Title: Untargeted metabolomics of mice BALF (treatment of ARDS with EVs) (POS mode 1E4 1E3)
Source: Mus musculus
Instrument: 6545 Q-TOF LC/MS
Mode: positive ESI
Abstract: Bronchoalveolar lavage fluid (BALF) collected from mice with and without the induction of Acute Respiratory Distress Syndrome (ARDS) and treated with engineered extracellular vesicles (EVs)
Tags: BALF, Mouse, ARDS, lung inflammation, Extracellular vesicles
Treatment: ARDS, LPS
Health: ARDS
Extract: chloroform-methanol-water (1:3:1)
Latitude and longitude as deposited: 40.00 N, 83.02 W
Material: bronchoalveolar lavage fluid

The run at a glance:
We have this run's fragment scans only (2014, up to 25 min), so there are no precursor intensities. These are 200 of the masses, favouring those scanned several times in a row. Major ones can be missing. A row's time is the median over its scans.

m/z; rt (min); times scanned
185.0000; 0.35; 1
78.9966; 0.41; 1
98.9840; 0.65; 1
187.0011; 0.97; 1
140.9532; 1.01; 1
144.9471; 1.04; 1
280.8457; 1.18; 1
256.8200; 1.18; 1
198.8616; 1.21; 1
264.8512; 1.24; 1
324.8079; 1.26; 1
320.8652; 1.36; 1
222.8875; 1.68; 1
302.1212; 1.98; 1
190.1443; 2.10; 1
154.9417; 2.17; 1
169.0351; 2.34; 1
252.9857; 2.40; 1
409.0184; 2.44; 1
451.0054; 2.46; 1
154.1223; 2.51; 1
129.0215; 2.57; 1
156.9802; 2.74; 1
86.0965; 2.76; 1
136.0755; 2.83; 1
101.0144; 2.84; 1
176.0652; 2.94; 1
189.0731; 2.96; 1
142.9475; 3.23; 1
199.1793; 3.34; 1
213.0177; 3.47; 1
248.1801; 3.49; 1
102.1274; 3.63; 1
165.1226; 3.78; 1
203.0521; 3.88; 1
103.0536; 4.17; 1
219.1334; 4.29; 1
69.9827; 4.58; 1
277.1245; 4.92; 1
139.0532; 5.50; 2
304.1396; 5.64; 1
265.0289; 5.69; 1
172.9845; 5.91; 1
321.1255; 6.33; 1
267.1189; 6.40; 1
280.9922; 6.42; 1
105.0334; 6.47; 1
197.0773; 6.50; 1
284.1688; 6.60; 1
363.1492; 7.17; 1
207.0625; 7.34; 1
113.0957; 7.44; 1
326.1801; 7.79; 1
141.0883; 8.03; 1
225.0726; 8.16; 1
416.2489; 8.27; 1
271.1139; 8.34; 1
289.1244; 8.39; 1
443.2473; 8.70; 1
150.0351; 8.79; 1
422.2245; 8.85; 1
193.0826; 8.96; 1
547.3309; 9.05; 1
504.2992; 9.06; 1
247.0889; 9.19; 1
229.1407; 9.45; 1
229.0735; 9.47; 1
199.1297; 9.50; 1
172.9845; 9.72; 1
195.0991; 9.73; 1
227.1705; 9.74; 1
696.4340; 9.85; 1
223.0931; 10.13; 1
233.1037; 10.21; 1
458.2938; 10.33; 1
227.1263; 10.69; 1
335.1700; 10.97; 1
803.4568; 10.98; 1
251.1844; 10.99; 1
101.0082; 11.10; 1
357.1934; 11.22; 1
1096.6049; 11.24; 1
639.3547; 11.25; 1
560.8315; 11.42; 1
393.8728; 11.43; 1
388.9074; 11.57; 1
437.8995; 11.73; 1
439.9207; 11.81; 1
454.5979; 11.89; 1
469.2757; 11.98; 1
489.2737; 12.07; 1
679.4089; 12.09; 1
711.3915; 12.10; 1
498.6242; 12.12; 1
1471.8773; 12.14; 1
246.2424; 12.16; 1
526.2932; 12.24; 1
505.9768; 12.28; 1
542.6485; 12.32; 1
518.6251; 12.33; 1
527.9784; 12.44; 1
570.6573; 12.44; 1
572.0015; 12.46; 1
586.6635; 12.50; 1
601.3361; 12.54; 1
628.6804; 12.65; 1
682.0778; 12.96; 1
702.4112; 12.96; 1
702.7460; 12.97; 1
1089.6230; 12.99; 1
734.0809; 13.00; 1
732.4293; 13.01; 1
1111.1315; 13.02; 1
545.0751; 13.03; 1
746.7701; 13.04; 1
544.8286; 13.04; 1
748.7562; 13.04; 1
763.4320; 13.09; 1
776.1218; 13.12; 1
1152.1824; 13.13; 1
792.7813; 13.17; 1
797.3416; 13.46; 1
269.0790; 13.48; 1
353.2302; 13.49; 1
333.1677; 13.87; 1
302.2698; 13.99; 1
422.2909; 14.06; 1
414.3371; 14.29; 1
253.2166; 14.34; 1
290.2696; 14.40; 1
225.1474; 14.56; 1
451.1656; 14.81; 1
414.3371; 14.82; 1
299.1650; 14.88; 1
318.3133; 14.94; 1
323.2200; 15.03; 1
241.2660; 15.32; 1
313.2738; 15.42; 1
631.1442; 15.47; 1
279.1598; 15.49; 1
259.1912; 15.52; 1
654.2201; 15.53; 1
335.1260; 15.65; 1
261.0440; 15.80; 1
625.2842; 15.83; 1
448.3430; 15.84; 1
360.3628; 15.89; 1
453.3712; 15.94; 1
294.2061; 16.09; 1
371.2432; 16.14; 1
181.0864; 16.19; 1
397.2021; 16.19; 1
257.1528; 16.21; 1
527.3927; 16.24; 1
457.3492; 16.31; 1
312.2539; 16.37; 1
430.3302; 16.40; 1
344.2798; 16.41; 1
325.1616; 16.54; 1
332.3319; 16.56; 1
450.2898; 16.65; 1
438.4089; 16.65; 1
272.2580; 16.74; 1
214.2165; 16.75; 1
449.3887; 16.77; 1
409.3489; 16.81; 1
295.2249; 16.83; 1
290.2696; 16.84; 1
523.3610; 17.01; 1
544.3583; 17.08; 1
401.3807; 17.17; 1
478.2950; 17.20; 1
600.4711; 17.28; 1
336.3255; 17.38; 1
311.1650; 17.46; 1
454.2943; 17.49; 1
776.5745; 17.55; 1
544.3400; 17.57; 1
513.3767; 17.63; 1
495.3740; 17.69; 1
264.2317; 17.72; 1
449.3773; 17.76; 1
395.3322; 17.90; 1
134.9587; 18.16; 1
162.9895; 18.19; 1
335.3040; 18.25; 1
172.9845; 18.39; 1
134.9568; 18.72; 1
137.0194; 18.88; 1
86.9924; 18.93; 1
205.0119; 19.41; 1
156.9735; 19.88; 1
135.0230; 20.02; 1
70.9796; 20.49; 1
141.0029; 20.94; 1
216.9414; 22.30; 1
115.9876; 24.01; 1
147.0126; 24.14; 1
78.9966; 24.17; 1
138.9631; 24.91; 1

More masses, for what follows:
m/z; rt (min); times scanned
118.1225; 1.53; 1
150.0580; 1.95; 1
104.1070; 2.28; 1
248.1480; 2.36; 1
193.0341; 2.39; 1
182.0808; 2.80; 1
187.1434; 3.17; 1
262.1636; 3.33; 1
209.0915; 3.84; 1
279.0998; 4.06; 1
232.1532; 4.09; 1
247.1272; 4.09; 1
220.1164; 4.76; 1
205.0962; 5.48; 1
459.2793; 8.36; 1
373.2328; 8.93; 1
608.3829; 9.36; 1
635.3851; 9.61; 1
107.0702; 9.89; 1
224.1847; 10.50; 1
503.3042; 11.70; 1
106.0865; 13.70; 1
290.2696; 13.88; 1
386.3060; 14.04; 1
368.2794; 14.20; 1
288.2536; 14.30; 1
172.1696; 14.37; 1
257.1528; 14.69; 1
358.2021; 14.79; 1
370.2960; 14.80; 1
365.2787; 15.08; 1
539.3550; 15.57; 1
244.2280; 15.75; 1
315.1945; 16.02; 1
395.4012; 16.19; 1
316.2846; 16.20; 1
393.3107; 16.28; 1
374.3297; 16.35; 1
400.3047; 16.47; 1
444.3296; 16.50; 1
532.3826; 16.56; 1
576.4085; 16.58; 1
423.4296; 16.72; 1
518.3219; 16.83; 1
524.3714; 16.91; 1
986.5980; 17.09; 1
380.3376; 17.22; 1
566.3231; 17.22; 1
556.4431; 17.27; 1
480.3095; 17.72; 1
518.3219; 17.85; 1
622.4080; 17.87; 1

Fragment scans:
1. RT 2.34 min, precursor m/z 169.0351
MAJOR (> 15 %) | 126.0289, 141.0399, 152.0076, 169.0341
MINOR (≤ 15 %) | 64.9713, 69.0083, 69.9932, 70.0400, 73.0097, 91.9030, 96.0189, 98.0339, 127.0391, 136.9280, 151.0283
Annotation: C5H4N4O3, seen as [M+H]+. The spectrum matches Uric acid, O=c1[nH]c(=O)c2[nH]c(=O)[nH]c2[nH]1 (MSI level 2). Belongs to Organoheterocyclic compounds > Imidazopyrimidines.
Assigned peaks: 96.0189 = C3H2N3O+ loss of C2H3NO2 | 98.0339 = C3H4N3O+ loss of C2HNO2 | 126.0289 = C4H4N3O2+ loss of HNCO | 141.0399 = C4H5N4O2+ loss of CO | 169.0341 = precursor

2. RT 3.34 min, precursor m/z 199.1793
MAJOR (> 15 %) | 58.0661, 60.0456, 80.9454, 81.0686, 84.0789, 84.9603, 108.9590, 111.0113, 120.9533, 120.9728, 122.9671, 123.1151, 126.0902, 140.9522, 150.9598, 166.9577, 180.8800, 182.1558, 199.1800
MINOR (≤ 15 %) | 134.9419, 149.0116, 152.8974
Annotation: [M+H]+ of C11H22N2O; best candidate, uncertain: N-(2,2,6,6-tetramethylpiperidin-4-yl)acetamide, CC(=O)NC1CC(C)(C)NC(C)(C)C1. Likely class: Piperidines.
Candidates for C11H22N2O [M+H]+, with the chance of each: 0.52 N-(2,2,6,6-tetramethylpiperidin-4-yl)acetamide, CC(=O)NC1CC(C)(C)NC(C)(C)C1 | 0.48 other
Assigned peaks: 58.0661 = C3H8N+ | 60.0456 = C2H6NO+ | 81.0686 = C6H9+ | 84.0789 = C5H10N+ | 123.1151 = C9H15+ loss of C2H8N2O | 126.0902 = C7H12NO+ loss of C4H11N | 199.1800 = precursor

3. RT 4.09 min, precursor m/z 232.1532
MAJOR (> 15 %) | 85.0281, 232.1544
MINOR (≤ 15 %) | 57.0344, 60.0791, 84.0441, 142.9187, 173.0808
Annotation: C11H22NO4, seen as [M]+: CAR 4:0. (acylcarnitine).
Assigned peaks: 57.0344 = C3H5O+ | 60.0791 = C3H10N+ | 85.0281 = C4H5O2+ | 173.0808 = C8H13O4+ loss of C3H9N | 232.1544 = precursor

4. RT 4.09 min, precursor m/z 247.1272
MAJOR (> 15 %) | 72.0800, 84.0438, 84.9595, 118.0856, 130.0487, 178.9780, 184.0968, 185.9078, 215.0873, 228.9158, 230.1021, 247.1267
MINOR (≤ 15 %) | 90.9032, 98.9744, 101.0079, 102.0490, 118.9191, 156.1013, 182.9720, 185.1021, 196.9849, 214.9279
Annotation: [M+H]+ of C10H18N2O5; best candidate, uncertain: gamma-glutamylvaline, CC(C)C(NC(=O)CCC(N)C(=O)O)C(=O)O. Likely class: Carboxylic acids and derivatives.
Candidates for C10H18N2O5 [M+H]+, with the chance of each: 0.66 gamma-glutamylvaline, CC(C)C(NC(=O)CCC(N)C(=O)O)C(=O)O | 0.04 2-amino-5-[[(1S)-1-carboxybutyl]amino]-5-oxopentanoic acid, CCCC(NC(=O)CCC(N)C(=O)O)C(=O)O | 0.30 other
Assigned peaks: 72.0800 = C4H10N+ | 84.0438 = C4H6NO+ | 118.0856 = C5H12NO2+ | 130.0487 = C5H8NO3+ | 156.1013 = C8H14NO2+ loss of C2H5NO3 | 184.0968 = C9H14NO3+ loss of CH5NO2 | 230.1021 = C10H16NO5+ loss of NH3 | 247.1267 = precursor

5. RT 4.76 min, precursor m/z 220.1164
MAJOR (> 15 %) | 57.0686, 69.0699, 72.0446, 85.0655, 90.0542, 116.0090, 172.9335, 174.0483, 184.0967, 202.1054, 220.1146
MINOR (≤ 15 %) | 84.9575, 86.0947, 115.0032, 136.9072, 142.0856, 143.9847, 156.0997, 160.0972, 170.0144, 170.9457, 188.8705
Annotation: Likely pantothenic acid, CC(C)(CO)C(O)C(=O)NCCC(=O)O (C9H17NO5, [M+H]+).
Candidates for C9H17NO5 [M+H]+, with the chance of each: 0.80 pantothenic acid, CC(C)(CO)C(O)C(=O)NCCC(=O)O | 0.06 CC(C)(CO)C(O)C(=O)OCCC(N)=O | 0.14 other
Assigned peaks: 57.0686 = C4H9+ | 69.0699 = C5H9+ | 72.0446 = C3H6NO+ | 85.0655 = C5H9O+ | 86.0947 = C5H12N+ | 90.0542 = C3H8NO2+ | 115.0032 = C4H3O4+ | 142.0856 = C7H12NO2+ loss of C2H6O3 | 156.0997 = C8H14NO2+ loss of CH2O2 + H2O | 160.0972 = C7H14NO3+ (piece *CNC(=O)C(O)C(C)(C)CO) | 184.0967 = C9H14NO3+ loss of 2 H2O | 202.1054 = C9H16NO4+ loss of H2O | 220.1146 = precursor

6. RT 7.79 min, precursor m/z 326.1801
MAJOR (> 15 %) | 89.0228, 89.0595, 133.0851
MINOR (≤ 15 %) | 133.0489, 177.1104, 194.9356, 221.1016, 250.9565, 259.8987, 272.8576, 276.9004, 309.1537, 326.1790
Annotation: Likely 1,3,6,9,12,15,18-heptaoxacycloicosan-2-one, O=C1OCCOCCOCCOCCOCCOCCO1 (C13H24O8, [M+NH4]+).
Candidates for C13H24O8 [M+NH4]+, with the chance of each: 0.72 1,3,6,9,12,15,18-heptaoxacycloicosan-2-one, O=C1OCCOCCOCCOCCOCCOCCO1 | 0.28 other
Assigned peaks: 89.0228 = C3H5O3+ | 89.0595 = C4H9O2+ | 133.0489 = C5H9O4+ | 133.0851 = C6H13O3+ | 177.1104 = C8H17O4+ | 221.1016 = C9H17O6+ | 326.1790 = precursor

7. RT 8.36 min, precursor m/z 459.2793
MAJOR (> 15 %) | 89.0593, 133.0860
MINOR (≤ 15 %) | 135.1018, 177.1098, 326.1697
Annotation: decaethylene glycol, OCCOCCOCCOCCOCCOCCOCCOCCOCCOCCO; C20H42O11, [M+H]+. No standard was run. Likely class: Organooxygen compounds.
Candidates for C20H42O11 [M+H]+, with the chance of each: 0.90 decaethylene glycol, OCCOCCOCCOCCOCCOCCOCCOCCOCCOCCO | 0.10 other
Assigned peaks: 89.0593 = C4H9O2+ (piece *CCOCCO) | 133.0860 = C6H13O3+ (piece *CCOCCOCCO) | 135.1018 = C6H15O3+ (piece *CCOCCOCCO) | 177.1098 = C8H17O4+ (piece *CCOCCOCCOCCO)

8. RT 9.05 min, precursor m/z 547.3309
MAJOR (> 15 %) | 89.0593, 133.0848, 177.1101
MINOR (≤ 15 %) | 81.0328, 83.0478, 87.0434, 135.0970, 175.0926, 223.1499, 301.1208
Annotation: Likely dodecaethylene glycol, OCCOCCOCCOCCOCCOCCOCCOCCOCCOCCOCCOCCO or a close isomer (C24H50O13, [M+H]+). Likely class: Organooxygen compounds.
Candidates for C24H50O13 [M+H]+, with the chance of each: 0.45 dodecaethylene glycol, OCCOCCOCCOCCOCCOCCOCCOCCOCCOCCOCCOCCO | 0.55 other
Assigned peaks: 87.0434 = C4H7O2+ | 89.0593 = C4H9O2+ | 133.0848 = C6H13O3+ | 177.1101 = C8H17O4+ | 223.1499 = C17H19+

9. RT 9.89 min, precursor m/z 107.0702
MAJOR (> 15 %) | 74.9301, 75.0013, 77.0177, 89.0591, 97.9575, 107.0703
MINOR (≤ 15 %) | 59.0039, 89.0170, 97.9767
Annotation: Likely Diethylene glycol, OCCOCCO (C4H10O3, [M+H]+).

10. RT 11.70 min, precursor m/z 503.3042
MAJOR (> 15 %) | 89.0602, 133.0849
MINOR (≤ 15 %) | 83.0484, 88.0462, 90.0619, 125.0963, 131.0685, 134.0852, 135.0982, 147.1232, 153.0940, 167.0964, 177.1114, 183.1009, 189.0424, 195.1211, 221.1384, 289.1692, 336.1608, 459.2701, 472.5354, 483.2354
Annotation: Likely undecaethylene glycol, OCCOCCOCCOCCOCCOCCOCCOCCOCCOCCOCCO (C22H46O12, [M+H]+). Likely class: Organooxygen compounds.
Candidates for C22H46O12 [M+H]+, with the chance of each: 0.85 undecaethylene glycol, OCCOCCOCCOCCOCCOCCOCCOCCOCCOCCOCCO | 0.15 other
Assigned peaks: 83.0484 = C5H7O+ | 89.0602 = C4H9O2+ (piece *CCOCCO) | 125.0963 = C8H13O+ | 131.0685 = C6H11O3+ | 133.0849 = C6H13O3+ (piece *CCOCCOCCO) | 177.1114 = C8H17O4+ (piece *CCOCCOCCOCCO) | 183.1009 = C10H15O3+ | 195.1211 = C8H19O5+ (piece *OCCOCCOCCOCCO) | 221.1384 = C10H21O5+ (piece *CCOCCOCCOCCOCCO)

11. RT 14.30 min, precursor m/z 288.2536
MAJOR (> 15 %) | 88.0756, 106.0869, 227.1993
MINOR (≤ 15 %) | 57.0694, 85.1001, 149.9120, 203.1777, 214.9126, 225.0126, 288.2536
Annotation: C16H33NO3, [M+H]+: Lauryl diethanolamide or an isomer (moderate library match). CCCCCCCCCCCC(=O)N(CCO)CCO The spectrum does not place double bonds or branches. Class: Fatty Acyls.
Assigned peaks: 85.1001 = C6H13+ | 88.0756 = C4H10NO+ | 106.0869 = C4H12NO2+ | 227.1993 = C14H27O2+ loss of C2H7NO | 288.2536 = precursor

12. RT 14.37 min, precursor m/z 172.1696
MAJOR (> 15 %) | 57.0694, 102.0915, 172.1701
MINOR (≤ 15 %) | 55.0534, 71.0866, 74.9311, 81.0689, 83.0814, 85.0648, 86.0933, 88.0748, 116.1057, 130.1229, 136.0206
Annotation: [M+H]+ of C10H21NO; best candidate, uncertain: Decanamide, CCCCCCCCCC(N)=O. Likely class: Fatty Acyls.
Candidates for C10H21NO [M+H]+, with the chance of each: 0.68 Decanamide, CCCCCCCCCC(N)=O | 0.32 other
Assigned peaks: 55.0534 = C4H7+ | 57.0694 = C4H9+ | 71.0866 = C5H11+ | 81.0689 = C6H9+ | 85.0648 = C5H9O+ loss of C5H13N | 88.0748 = C4H10NO+ loss of C6H12 | 102.0915 = C5H12NO+ loss of C5H10 | 116.1057 = C6H14NO+ loss of C4H8 | 130.1229 = C7H16NO+ loss of C3H6 | 172.1701 = precursor

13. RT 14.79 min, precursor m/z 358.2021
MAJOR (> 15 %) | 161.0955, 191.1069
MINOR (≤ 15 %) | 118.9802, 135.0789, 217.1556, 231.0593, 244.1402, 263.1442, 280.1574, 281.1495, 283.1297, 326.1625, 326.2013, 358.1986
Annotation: Likely Bisphenol A diglycidyl ether, CC(C)(c1ccc(OCC2CO2)cc1)c1ccc(OCC2CO2)cc1 (C21H24O4, [M+NH4]+). Likely class: Benzene and substituted derivatives.
Candidates for C21H24O4 [M+NH4]+, with the chance of each: 0.85 Bisphenol A diglycidyl ether, CC(C)(c1ccc(OCC2CO2)cc1)c1ccc(OCC2CO2)cc1 | 0.15 other
Assigned peaks: 135.0789 = C9H11O+ | 161.0955 = C11H13O+ | 191.1069 = C12H15O2+ (piece *C(C)(C)c1ccc(OCC2CO2)cc1) | 217.1556 = C15H21O+ | 281.1495 = C19H21O2+ loss of C2H7NO2 | 358.1986 = precursor

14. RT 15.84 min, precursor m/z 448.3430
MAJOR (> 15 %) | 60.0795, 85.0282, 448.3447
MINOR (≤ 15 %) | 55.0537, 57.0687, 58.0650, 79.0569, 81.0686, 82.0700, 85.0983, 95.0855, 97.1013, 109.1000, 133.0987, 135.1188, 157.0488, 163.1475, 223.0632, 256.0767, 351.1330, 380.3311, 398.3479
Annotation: Level 3: C27H45NO4 | [M+H]+ | CAR 20:4 or isomer. Class: acylcarnitine.
Assigned peaks: 55.0537 = C4H7+ | 57.0687 = C4H9+ | 60.0795 = C3H10N+ | 81.0686 = C6H9+ | 85.0282 = C4H5O2+ | 95.0855 = C7H11+ | 97.1013 = C7H13+ | 109.1000 = C8H13+ | 157.0488 = C7H9O4+ | 163.1475 = C12H19+ | 448.3447 = precursor

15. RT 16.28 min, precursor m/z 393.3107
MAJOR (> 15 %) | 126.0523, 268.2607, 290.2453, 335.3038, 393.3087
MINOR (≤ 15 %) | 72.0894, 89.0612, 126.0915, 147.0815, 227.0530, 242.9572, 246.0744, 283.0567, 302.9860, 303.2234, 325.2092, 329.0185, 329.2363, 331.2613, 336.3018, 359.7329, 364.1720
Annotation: [M+Na]+ of C21H42N2O3; a weak lead is Myristamidopropyl betaine, CCCCCCCCCCCCCC(=O)NCCC[N+](C)(C)CC(=O)[O-] or something close to it. Likely class: Carboxylic acids and derivatives.
Assigned peaks: 126.0523 = C4H9NNaO2+ | 126.0915 = C7H12NO+ | 147.0815 = C10H11O+ | 268.2607 = C17H34NO+ | 331.2613 = C20H36NaO2+ loss of CH6N2O | 393.3087 = precursor

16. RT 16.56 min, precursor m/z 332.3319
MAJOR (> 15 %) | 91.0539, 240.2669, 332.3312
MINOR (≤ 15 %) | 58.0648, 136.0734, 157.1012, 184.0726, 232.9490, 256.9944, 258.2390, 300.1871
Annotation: Benzyl-dimethyl-tetradecylammonium, CCCCCCCCCCCCCC[N+](C)(C)Cc1ccccc1 or a close isomer (C23H42N, [M]+). Likely class: Benzene and substituted derivatives.
Candidates for C23H42N [M]+, with the chance of each: 0.47 Benzyl-dimethyl-tetradecylammonium, CCCCCCCCCCCCCC[N+](C)(C)Cc1ccccc1 | 0.53 other
Assigned peaks: 58.0648 = C3H8N+ | 91.0539 = C7H7+ | 240.2669 = C16H34N+ loss of C7H8 | 332.3312 = precursor

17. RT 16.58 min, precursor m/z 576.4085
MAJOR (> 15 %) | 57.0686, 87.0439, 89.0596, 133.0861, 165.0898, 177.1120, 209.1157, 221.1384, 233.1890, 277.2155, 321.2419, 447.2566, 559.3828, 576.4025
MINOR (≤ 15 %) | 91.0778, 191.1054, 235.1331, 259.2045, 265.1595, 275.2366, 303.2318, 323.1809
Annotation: [M+NH4]+ of C30H54O9; best candidate, uncertain: Anapoe-X-114, CC(C)(C)CC(C)(C)c1ccc(OCCOCCOCCOCCOCCOCCOCCOCCO)cc1.
Candidates for C30H54O9 [M+NH4]+, with the chance of each: 0.52 Anapoe-X-114, CC(C)(C)CC(C)(C)c1ccc(OCCOCCOCCOCCOCCOCCOCCOCCO)cc1 | 0.11 CCCCCCCCc1ccc(OCCOCCOCCOCCOCCOCCOCCOCCO)cc1 | 0.37 other
Assigned peaks: 57.0686 = C4H9+ | 87.0439 = C4H7O2+ | 89.0596 = C4H9O2+ | 133.0861 = C6H13O3+ | 165.0898 = C10H13O2+ | 177.1120 = C8H17O4+ | 191.1054 = C12H15O2+ | 209.1157 = C12H17O3+ | 221.1384 = C10H21O5+ | 233.1890 = C16H25O+ | 235.1331 = C14H19O3+ | 259.2045 = C18H27O+ | 265.1595 = C19H21O+ | 275.2366 = C19H31O+ | 277.2155 = C18H29O2+ | 303.2318 = C20H31O2+ | 447.2566 = C22H39O9+ | 559.3828 = C30H55O9+ loss of NH3 | 576.4025 = precursor

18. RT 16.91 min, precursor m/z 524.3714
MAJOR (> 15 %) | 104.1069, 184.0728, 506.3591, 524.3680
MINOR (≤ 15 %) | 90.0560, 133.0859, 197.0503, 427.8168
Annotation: LPC 18:0, C26H54NO7P, [M+H]+; lysophosphatidylcholine by its class-specific fragments.
Assigned peaks: 104.1069 = C5H14NO+ | 184.0728 = C5H15NO4P+ | 506.3591 = C26H53NO6P+ loss of H2O | 524.3680 = precursor

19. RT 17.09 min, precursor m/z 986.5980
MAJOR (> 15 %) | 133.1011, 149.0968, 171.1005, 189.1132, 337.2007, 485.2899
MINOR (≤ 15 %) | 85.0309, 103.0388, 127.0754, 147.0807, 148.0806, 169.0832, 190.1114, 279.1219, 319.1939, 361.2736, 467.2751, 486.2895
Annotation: Likely CCCc1ccc(C2OC(C(O)CO)C3OC(c4ccc(CCC)cc4)OC(CCC)C3O2)cc1 (C29H40O6, [2M+NH4]+). Another ion of the same compound would help confirm this.
Assigned peaks: 133.1011 = C10H13+ | 147.0807 = C10H11O+ | 149.0968 = C10H13O+ | 171.1005 = C9H15O3+ | 189.1132 = C9H17O4+ | 337.2007 = C19H29O5+ | 361.2736 = C23H37O3+ | 486.2895 = C21H44NO11+

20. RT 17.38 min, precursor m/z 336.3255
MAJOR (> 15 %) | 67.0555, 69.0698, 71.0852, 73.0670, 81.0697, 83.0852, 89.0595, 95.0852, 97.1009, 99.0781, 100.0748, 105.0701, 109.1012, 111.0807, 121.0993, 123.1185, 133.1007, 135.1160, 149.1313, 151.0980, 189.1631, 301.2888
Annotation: A weak lead: FA 22:2 amide, C22H41NO, [M+H]+. This scan alone may not settle the call.
Assigned peaks: 67.0555 = C5H7+ | 69.0698 = C5H9+ | 71.0852 = C5H11+ | 81.0697 = C6H9+ | 83.0852 = C6H11+ | 95.0852 = C7H11+ | 97.1009 = C7H13+ | 100.0748 = C5H10NO+ | 105.0701 = C8H9+ | 109.1012 = C8H13+ | 111.0807 = C7H11O+ | 121.0993 = C9H13+ | 133.1007 = C10H13+ | 135.1160 = C10H15+ | 149.1313 = C11H17+ | 301.2888 = C22H37+ loss of H2O + NH3

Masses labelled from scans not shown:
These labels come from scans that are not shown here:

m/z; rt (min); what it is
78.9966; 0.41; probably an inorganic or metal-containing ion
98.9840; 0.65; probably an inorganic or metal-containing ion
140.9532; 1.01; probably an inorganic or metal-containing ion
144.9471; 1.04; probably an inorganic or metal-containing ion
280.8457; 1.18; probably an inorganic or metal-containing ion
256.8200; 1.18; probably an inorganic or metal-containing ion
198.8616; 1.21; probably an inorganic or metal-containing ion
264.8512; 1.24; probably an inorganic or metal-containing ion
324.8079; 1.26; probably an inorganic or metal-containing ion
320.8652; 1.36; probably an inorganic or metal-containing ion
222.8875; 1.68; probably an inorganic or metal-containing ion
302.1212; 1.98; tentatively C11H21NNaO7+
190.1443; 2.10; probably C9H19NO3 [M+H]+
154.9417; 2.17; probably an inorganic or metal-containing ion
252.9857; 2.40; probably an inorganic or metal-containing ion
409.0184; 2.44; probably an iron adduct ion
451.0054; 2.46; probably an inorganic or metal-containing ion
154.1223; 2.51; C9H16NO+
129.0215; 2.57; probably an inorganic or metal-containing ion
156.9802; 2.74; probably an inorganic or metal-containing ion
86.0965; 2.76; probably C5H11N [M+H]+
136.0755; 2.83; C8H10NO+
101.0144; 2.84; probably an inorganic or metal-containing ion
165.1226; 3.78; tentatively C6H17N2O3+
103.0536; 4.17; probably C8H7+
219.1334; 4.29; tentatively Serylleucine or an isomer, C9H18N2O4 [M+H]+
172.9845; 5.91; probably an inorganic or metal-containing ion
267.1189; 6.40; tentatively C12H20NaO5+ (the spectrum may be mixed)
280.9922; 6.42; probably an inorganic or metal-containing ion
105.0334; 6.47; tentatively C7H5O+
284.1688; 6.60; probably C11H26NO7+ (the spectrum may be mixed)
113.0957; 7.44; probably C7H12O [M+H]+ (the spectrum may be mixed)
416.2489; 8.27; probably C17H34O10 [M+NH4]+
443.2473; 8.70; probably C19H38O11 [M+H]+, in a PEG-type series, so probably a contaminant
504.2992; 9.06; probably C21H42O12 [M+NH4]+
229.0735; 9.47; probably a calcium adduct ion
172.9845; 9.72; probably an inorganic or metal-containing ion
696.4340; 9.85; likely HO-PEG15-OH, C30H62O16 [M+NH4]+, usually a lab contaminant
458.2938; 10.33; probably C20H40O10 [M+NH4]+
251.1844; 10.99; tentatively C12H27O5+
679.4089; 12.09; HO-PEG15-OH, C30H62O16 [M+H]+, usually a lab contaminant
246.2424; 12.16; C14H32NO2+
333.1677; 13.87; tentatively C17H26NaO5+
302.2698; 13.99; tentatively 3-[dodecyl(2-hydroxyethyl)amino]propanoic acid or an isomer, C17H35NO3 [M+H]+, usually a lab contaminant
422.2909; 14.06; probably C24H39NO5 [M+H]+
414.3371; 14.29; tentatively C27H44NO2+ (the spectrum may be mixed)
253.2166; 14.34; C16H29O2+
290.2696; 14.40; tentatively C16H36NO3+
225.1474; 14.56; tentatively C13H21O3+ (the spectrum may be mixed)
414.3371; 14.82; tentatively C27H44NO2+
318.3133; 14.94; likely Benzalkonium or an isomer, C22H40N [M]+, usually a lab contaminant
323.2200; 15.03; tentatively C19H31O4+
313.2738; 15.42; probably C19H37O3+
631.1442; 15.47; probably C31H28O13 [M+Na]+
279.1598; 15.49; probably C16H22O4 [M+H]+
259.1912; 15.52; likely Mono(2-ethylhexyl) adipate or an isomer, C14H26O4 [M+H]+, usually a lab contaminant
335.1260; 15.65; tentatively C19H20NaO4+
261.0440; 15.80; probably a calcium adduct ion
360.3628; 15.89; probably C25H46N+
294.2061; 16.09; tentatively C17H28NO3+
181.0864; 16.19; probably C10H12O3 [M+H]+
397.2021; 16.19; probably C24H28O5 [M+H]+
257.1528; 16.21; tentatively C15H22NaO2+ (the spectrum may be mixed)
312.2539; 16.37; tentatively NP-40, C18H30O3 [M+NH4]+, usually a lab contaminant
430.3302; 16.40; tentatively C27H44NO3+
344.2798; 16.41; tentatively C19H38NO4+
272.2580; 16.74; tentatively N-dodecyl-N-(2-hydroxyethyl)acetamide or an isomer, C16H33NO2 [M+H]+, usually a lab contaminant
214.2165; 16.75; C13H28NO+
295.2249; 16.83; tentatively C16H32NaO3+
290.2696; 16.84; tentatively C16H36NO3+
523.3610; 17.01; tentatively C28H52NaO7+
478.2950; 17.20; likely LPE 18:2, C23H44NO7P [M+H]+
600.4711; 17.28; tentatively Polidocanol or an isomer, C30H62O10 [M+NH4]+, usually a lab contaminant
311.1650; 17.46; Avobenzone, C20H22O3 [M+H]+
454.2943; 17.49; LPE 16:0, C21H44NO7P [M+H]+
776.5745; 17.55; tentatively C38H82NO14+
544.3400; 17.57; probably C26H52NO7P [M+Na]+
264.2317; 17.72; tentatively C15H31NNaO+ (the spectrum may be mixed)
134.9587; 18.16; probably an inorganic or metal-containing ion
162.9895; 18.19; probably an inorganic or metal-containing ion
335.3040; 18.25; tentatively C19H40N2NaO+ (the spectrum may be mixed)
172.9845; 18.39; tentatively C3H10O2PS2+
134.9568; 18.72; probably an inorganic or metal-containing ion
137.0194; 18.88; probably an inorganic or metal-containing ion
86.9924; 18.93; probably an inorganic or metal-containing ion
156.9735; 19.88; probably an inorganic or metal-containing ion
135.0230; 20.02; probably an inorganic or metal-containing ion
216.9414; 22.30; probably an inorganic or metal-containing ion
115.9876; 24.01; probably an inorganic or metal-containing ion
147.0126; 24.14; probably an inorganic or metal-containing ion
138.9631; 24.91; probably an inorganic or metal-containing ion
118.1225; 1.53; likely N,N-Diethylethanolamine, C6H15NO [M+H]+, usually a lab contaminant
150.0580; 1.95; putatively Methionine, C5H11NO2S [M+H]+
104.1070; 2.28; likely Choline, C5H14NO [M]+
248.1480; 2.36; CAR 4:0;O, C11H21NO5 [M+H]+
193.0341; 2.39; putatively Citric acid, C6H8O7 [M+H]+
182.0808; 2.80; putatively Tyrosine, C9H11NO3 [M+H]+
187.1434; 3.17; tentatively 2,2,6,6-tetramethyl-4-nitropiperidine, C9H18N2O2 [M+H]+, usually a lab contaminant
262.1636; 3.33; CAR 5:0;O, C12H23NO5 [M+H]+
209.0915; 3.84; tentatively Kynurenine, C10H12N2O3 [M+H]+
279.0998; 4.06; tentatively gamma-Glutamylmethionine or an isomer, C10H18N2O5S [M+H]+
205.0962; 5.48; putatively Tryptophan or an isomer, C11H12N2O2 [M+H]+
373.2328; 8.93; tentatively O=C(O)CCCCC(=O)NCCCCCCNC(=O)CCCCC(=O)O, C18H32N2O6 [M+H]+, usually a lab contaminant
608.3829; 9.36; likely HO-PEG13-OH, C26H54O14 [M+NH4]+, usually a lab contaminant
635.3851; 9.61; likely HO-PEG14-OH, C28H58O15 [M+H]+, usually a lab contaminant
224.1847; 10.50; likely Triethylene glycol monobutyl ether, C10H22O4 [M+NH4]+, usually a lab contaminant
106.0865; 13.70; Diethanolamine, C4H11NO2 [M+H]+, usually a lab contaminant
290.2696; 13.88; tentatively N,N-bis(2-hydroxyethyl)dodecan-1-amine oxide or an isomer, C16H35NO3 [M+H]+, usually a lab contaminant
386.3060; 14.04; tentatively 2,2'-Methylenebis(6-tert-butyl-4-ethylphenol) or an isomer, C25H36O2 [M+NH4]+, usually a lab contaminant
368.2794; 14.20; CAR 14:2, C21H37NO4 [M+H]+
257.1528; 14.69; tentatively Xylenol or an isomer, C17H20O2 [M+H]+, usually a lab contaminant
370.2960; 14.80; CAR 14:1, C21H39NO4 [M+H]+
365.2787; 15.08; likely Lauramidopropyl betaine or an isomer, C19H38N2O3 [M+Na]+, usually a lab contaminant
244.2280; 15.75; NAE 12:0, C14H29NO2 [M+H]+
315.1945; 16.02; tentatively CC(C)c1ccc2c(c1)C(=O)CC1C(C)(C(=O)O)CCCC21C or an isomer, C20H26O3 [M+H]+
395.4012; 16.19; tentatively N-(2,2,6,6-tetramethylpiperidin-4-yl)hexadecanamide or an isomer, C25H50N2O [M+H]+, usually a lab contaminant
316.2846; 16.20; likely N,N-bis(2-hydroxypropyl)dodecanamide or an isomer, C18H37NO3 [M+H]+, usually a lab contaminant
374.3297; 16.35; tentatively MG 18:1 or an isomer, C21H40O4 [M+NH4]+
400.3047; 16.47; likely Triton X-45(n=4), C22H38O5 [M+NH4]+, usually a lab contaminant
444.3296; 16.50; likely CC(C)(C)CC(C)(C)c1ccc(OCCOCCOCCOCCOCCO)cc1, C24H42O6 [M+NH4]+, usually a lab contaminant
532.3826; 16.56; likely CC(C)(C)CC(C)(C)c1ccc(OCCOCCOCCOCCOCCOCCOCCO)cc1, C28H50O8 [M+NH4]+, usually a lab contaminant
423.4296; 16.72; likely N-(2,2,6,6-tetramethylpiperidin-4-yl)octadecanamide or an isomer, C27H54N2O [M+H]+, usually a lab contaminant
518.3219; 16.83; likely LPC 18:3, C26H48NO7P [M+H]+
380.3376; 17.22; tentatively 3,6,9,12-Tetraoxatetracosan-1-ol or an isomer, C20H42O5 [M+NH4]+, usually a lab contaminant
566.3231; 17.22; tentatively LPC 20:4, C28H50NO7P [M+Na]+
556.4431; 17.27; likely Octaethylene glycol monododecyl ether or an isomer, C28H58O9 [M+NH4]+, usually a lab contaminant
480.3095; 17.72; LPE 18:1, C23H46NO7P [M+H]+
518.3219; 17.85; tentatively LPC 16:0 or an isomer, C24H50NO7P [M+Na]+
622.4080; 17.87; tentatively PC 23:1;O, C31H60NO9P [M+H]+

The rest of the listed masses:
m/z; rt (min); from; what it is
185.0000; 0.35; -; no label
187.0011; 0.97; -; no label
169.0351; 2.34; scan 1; putatively Uric acid, C5H4N4O3 [M+H]+
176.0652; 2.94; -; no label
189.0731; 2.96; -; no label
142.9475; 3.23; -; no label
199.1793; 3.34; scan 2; tentatively N-(2,2,6,6-tetramethylpiperidin-4-yl)acetamide, C11H22N2O [M+H]+, usually a lab contaminant
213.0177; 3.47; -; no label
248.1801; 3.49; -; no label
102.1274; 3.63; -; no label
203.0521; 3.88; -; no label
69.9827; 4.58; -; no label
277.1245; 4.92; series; likely a PEG-type polymer or detergent, one of a series with steps of C2H4O
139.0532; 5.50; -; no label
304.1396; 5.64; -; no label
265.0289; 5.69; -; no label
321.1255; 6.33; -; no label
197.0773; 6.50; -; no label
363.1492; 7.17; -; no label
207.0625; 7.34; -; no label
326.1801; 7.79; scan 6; likely 1,3,6,9,12,15,18-heptaoxacycloicosan-2-one, C13H24O8 [M+NH4]+, usually a lab contaminant
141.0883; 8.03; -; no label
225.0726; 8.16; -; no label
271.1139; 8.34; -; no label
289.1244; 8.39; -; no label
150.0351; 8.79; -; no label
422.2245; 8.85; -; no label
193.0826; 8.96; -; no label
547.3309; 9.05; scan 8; likely dodecaethylene glycol or an isomer, C24H50O13 [M+H]+, usually a lab contaminant
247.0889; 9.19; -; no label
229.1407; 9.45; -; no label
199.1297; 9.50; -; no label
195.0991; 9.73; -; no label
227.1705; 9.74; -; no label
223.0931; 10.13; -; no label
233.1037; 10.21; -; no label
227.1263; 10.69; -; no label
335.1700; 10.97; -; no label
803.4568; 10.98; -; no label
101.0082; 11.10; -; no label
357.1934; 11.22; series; likely a PEG-type polymer or detergent, one of a series with steps of C2H4O
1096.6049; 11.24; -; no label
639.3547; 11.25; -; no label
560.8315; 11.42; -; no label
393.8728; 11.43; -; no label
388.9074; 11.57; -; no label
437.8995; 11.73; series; likely a PEG-type polymer or detergent, one of a series with steps of C2H4O
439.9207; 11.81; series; likely a PEG-type polymer or detergent, one of a series with steps of C2H4O
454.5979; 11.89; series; likely a PEG-type polymer or detergent, one of a series with steps of C2H4O
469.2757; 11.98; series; likely a PEG-type polymer or detergent, one of a series with steps of C2H4O
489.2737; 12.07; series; likely a PEG-type polymer or detergent, one of a series with steps of C2H4O
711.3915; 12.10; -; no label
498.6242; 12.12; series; likely a PEG-type polymer or detergent, one of a series with steps of C2H4O
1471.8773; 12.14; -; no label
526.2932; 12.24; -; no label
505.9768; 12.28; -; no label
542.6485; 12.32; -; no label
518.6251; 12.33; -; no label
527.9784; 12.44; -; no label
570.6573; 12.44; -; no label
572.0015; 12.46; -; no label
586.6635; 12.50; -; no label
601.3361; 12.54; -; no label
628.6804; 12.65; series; likely a PEG-type polymer or detergent, one of a series with steps of C2H4O
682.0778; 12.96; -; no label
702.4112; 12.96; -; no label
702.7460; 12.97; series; likely a PEG-type polymer or detergent, one of a series with steps of C2H4O
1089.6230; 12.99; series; likely a PEG-type polymer or detergent, one of a series with steps of C2H4O
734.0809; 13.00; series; likely a PEG-type polymer or detergent, one of a series with steps of C2H4O
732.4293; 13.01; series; likely a PEG-type polymer or detergent, one of a series with steps of C2H4O
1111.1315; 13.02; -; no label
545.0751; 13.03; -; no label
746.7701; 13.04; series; likely a PEG-type polymer or detergent, one of a series with steps of C2H4O
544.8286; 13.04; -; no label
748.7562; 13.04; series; likely a PEG-type polymer or detergent, one of a series with steps of C2H4O
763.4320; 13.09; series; likely a PEG-type polymer or detergent, one of a series with steps of C2H4O
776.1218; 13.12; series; likely a PEG-type polymer or detergent, one of a series with steps of C2H4O
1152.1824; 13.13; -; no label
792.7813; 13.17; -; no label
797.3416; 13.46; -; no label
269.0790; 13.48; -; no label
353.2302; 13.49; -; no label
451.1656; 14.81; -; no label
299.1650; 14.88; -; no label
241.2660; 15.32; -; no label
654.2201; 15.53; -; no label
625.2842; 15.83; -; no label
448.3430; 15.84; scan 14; tentatively CAR 20:4 or an isomer, C27H45NO4 [M+H]+
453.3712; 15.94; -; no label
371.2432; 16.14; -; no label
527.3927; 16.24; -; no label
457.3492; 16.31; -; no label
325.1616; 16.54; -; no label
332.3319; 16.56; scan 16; Benzyl-dimethyl-tetradecylammonium or an isomer, C23H42N [M]+, usually a lab contaminant
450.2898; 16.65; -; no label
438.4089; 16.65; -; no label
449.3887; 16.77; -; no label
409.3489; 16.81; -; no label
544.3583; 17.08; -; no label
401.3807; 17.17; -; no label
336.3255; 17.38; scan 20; tentatively FA 22:2 amide, C22H41NO [M+H]+, usually a lab contaminant
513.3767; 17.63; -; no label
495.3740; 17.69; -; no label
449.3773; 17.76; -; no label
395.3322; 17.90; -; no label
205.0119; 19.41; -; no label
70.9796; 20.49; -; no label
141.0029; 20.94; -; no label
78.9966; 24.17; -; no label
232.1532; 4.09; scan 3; putatively CAR 4:0, C11H22NO4 [M]+
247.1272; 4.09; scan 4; tentatively gamma-glutamylvaline, C10H18N2O5 [M+H]+
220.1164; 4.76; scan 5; likely pantothenic acid, C9H17NO5 [M+H]+
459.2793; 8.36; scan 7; decaethylene glycol, C20H42O11 [M+H]+, usually a lab contaminant
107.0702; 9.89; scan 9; likely Diethylene glycol, C4H10O3 [M+H]+, usually a lab contaminant
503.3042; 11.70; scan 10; likely undecaethylene glycol, C22H46O12 [M+H]+, usually a lab contaminant
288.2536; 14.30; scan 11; tentatively Lauryl diethanolamide or an isomer, C16H33NO3 [M+H]+, usually a lab contaminant
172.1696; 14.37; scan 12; tentatively Decanamide, C10H21NO [M+H]+
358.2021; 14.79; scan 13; likely Bisphenol A diglycidyl ether, C21H24O4 [M+NH4]+, usually a lab contaminant
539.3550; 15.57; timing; probably [2M+Na]+ of the molecule that gives 259.1912 (likely Mono(2-ethylhexyl) adipate or an isomer), usually a lab contaminant
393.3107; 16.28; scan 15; tentatively Myristamidopropyl betaine or an isomer, C21H42N2O3 [M+Na]+, usually a lab contaminant
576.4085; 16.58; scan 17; tentatively Anapoe-X-114, C30H54O9 [M+NH4]+, usually a lab contaminant
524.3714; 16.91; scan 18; LPC 18:0, C26H54NO7P [M+H]+
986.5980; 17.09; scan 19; likely CCCc1ccc(C2OC(C(O)CO)C3OC(c4ccc(CCC)cc4)OC(CCC)C3O2)cc1, C29H40O6 [2M+NH4]+

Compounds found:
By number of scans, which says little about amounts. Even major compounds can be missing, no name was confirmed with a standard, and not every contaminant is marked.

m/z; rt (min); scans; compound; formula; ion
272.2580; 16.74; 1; tentatively N-dodecyl-N-(2-hydroxyethyl)acetamide or an isomer, usually a lab contaminant; C16H33NO2; [M+H]+
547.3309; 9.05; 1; likely dodecaethylene glycol or an isomer, usually a lab contaminant; C24H50O13; [M+H]+
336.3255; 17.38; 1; tentatively FA 22:2 amide, usually a lab contaminant; C22H41NO; [M+H]+
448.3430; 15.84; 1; tentatively CAR 20:4 or an isomer; C27H45NO4; [M+H]+
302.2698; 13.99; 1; tentatively 3-[dodecyl(2-hydroxyethyl)amino]propanoic acid or an isomer, usually a lab contaminant; C17H35NO3; [M+H]+
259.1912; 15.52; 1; likely Mono(2-ethylhexyl) adipate or an isomer, usually a lab contaminant; C14H26O4; [M+H]+
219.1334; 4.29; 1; tentatively Serylleucine or an isomer; C9H18N2O4; [M+H]+
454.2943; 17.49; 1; LPE 16:0; C21H44NO7P; [M+H]+
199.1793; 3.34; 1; tentatively N-(2,2,6,6-tetramethylpiperidin-4-yl)acetamide, usually a lab contaminant; C11H22N2O; [M+H]+
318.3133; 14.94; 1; likely Benzalkonium or an isomer, usually a lab contaminant; C22H40N; [M]+
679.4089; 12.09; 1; HO-PEG15-OH, usually a lab contaminant; C30H62O16; [M+H]+
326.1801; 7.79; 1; likely 1,3,6,9,12,15,18-heptaoxacycloicosan-2-one, usually a lab contaminant; C13H24O8; [M+NH4]+
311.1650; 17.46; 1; Avobenzone; C20H22O3; [M+H]+
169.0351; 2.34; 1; putatively Uric acid; C5H4N4O3; [M+H]+
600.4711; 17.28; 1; tentatively Polidocanol or an isomer, usually a lab contaminant; C30H62O10; [M+NH4]+
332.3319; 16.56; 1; Benzyl-dimethyl-tetradecylammonium or an isomer, usually a lab contaminant; C23H42N; [M]+
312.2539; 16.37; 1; tentatively NP-40, usually a lab contaminant; C18H30O3; [M+NH4]+
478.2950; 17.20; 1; likely LPE 18:2; C23H44NO7P; [M+H]+
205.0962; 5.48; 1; putatively Tryptophan or an isomer; C11H12N2O2; [M+H]+
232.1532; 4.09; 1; putatively CAR 4:0; C11H22NO4; [M]+
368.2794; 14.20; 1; CAR 14:2; C21H37NO4; [M+H]+
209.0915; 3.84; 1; tentatively Kynurenine; C10H12N2O3; [M+H]+
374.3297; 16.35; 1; tentatively MG 18:1 or an isomer; C21H40O4; [M+NH4]+
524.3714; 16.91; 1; LPC 18:0; C26H54NO7P; [M+H]+
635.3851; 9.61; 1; likely HO-PEG14-OH, usually a lab contaminant; C28H58O15; [M+H]+
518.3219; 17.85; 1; tentatively LPC 16:0 or an isomer; C24H50NO7P; [M+Na]+
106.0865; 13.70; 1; Diethanolamine, usually a lab contaminant; C4H11NO2; [M+H]+
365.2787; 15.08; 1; likely Lauramidopropyl betaine or an isomer, usually a lab contaminant; C19H38N2O3; [M+Na]+
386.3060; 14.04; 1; tentatively 2,2'-Methylenebis(6-tert-butyl-4-ethylphenol) or an isomer, usually a lab contaminant; C25H36O2; [M+NH4]+
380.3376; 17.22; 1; tentatively 3,6,9,12-Tetraoxatetracosan-1-ol or an isomer, usually a lab contaminant; C20H42O5; [M+NH4]+
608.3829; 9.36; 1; likely HO-PEG13-OH, usually a lab contaminant; C26H54O14; [M+NH4]+
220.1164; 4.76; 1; likely pantothenic acid; C9H17NO5; [M+H]+
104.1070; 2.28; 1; likely Choline; C5H14NO; [M]+
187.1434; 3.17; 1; tentatively 2,2,6,6-tetramethyl-4-nitropiperidine, usually a lab contaminant; C9H18N2O2; [M+H]+
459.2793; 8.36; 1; decaethylene glycol, usually a lab contaminant; C20H42O11; [M+H]+
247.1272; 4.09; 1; tentatively gamma-glutamylvaline; C10H18N2O5; [M+H]+
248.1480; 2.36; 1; CAR 4:0;O; C11H21NO5; [M+H]+
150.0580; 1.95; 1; putatively Methionine; C5H11NO2S; [M+H]+
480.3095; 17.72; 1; LPE 18:1; C23H46NO7P; [M+H]+
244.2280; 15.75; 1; NAE 12:0; C14H29NO2; [M+H]+
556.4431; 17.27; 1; likely Octaethylene glycol monododecyl ether or an isomer, usually a lab contaminant; C28H58O9; [M+NH4]+
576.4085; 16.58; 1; tentatively Anapoe-X-114, usually a lab contaminant; C30H54O9; [M+NH4]+
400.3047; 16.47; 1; likely Triton X-45(n=4), usually a lab contaminant; C22H38O5; [M+NH4]+
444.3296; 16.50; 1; likely CC(C)(C)CC(C)(C)c1ccc(OCCOCCOCCOCCOCCO)cc1, usually a lab contaminant; C24H42O6; [M+NH4]+
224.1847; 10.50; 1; likely Triethylene glycol monobutyl ether, usually a lab contaminant; C10H22O4; [M+NH4]+
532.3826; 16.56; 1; likely CC(C)(C)CC(C)(C)c1ccc(OCCOCCOCCOCCOCCOCCOCCO)cc1, usually a lab contaminant; C28H50O8; [M+NH4]+
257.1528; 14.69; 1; tentatively Xylenol or an isomer, usually a lab contaminant; C17H20O2; [M+H]+
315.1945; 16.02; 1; tentatively CC(C)c1ccc2c(c1)C(=O)CC1C(C)(C(=O)O)CCCC21C or an isomer; C20H26O3; [M+H]+
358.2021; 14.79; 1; likely Bisphenol A diglycidyl ether, usually a lab contaminant; C21H24O4; [M+NH4]+
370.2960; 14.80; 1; CAR 14:1; C21H39NO4; [M+H]+
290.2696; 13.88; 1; tentatively N,N-bis(2-hydroxyethyl)dodecan-1-amine oxide or an isomer, usually a lab contaminant; C16H35NO3; [M+H]+
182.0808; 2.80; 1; putatively Tyrosine; C9H11NO3; [M+H]+
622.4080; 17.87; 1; tentatively PC 23:1;O; C31H60NO9P; [M+H]+
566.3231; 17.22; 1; tentatively LPC 20:4; C28H50NO7P; [M+Na]+
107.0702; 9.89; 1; likely Diethylene glycol, usually a lab contaminant; C4H10O3; [M+H]+
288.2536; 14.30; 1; tentatively Lauryl diethanolamide or an isomer, usually a lab contaminant; C16H33NO3; [M+H]+
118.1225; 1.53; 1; likely N,N-Diethylethanolamine, usually a lab contaminant; C6H15NO; [M+H]+
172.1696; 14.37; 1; tentatively Decanamide; C10H21NO; [M+H]+
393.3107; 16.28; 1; tentatively Myristamidopropyl betaine or an isomer, usually a lab contaminant; C21H42N2O3; [M+Na]+
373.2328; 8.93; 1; tentatively O=C(O)CCCCC(=O)NCCCCCCNC(=O)CCCCC(=O)O, usually a lab contaminant; C18H32N2O6; [M+H]+
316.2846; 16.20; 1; likely N,N-bis(2-hydroxypropyl)dodecanamide or an isomer, usually a lab contaminant; C18H37NO3; [M+H]+
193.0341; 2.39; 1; putatively Citric acid; C6H8O7; [M+H]+
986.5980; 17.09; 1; likely CCCc1ccc(C2OC(C(O)CO)C3OC(c4ccc(CCC)cc4)OC(CCC)C3O2)cc1; C29H40O6; [2M+NH4]+
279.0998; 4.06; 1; tentatively gamma-Glutamylmethionine or an isomer; C10H18N2O5S; [M+H]+
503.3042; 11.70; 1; likely undecaethylene glycol, usually a lab contaminant; C22H46O12; [M+H]+
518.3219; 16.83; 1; likely LPC 18:3; C26H48NO7P; [M+H]+
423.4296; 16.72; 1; likely N-(2,2,6,6-tetramethylpiperidin-4-yl)octadecanamide or an isomer, usually a lab contaminant; C27H54N2O; [M+H]+
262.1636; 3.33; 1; CAR 5:0;O; C12H23NO5; [M+H]+
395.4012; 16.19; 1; tentatively N-(2,2,6,6-tetramethylpiperidin-4-yl)hexadecanamide or an isomer, usually a lab contaminant; C25H50N2O; [M+H]+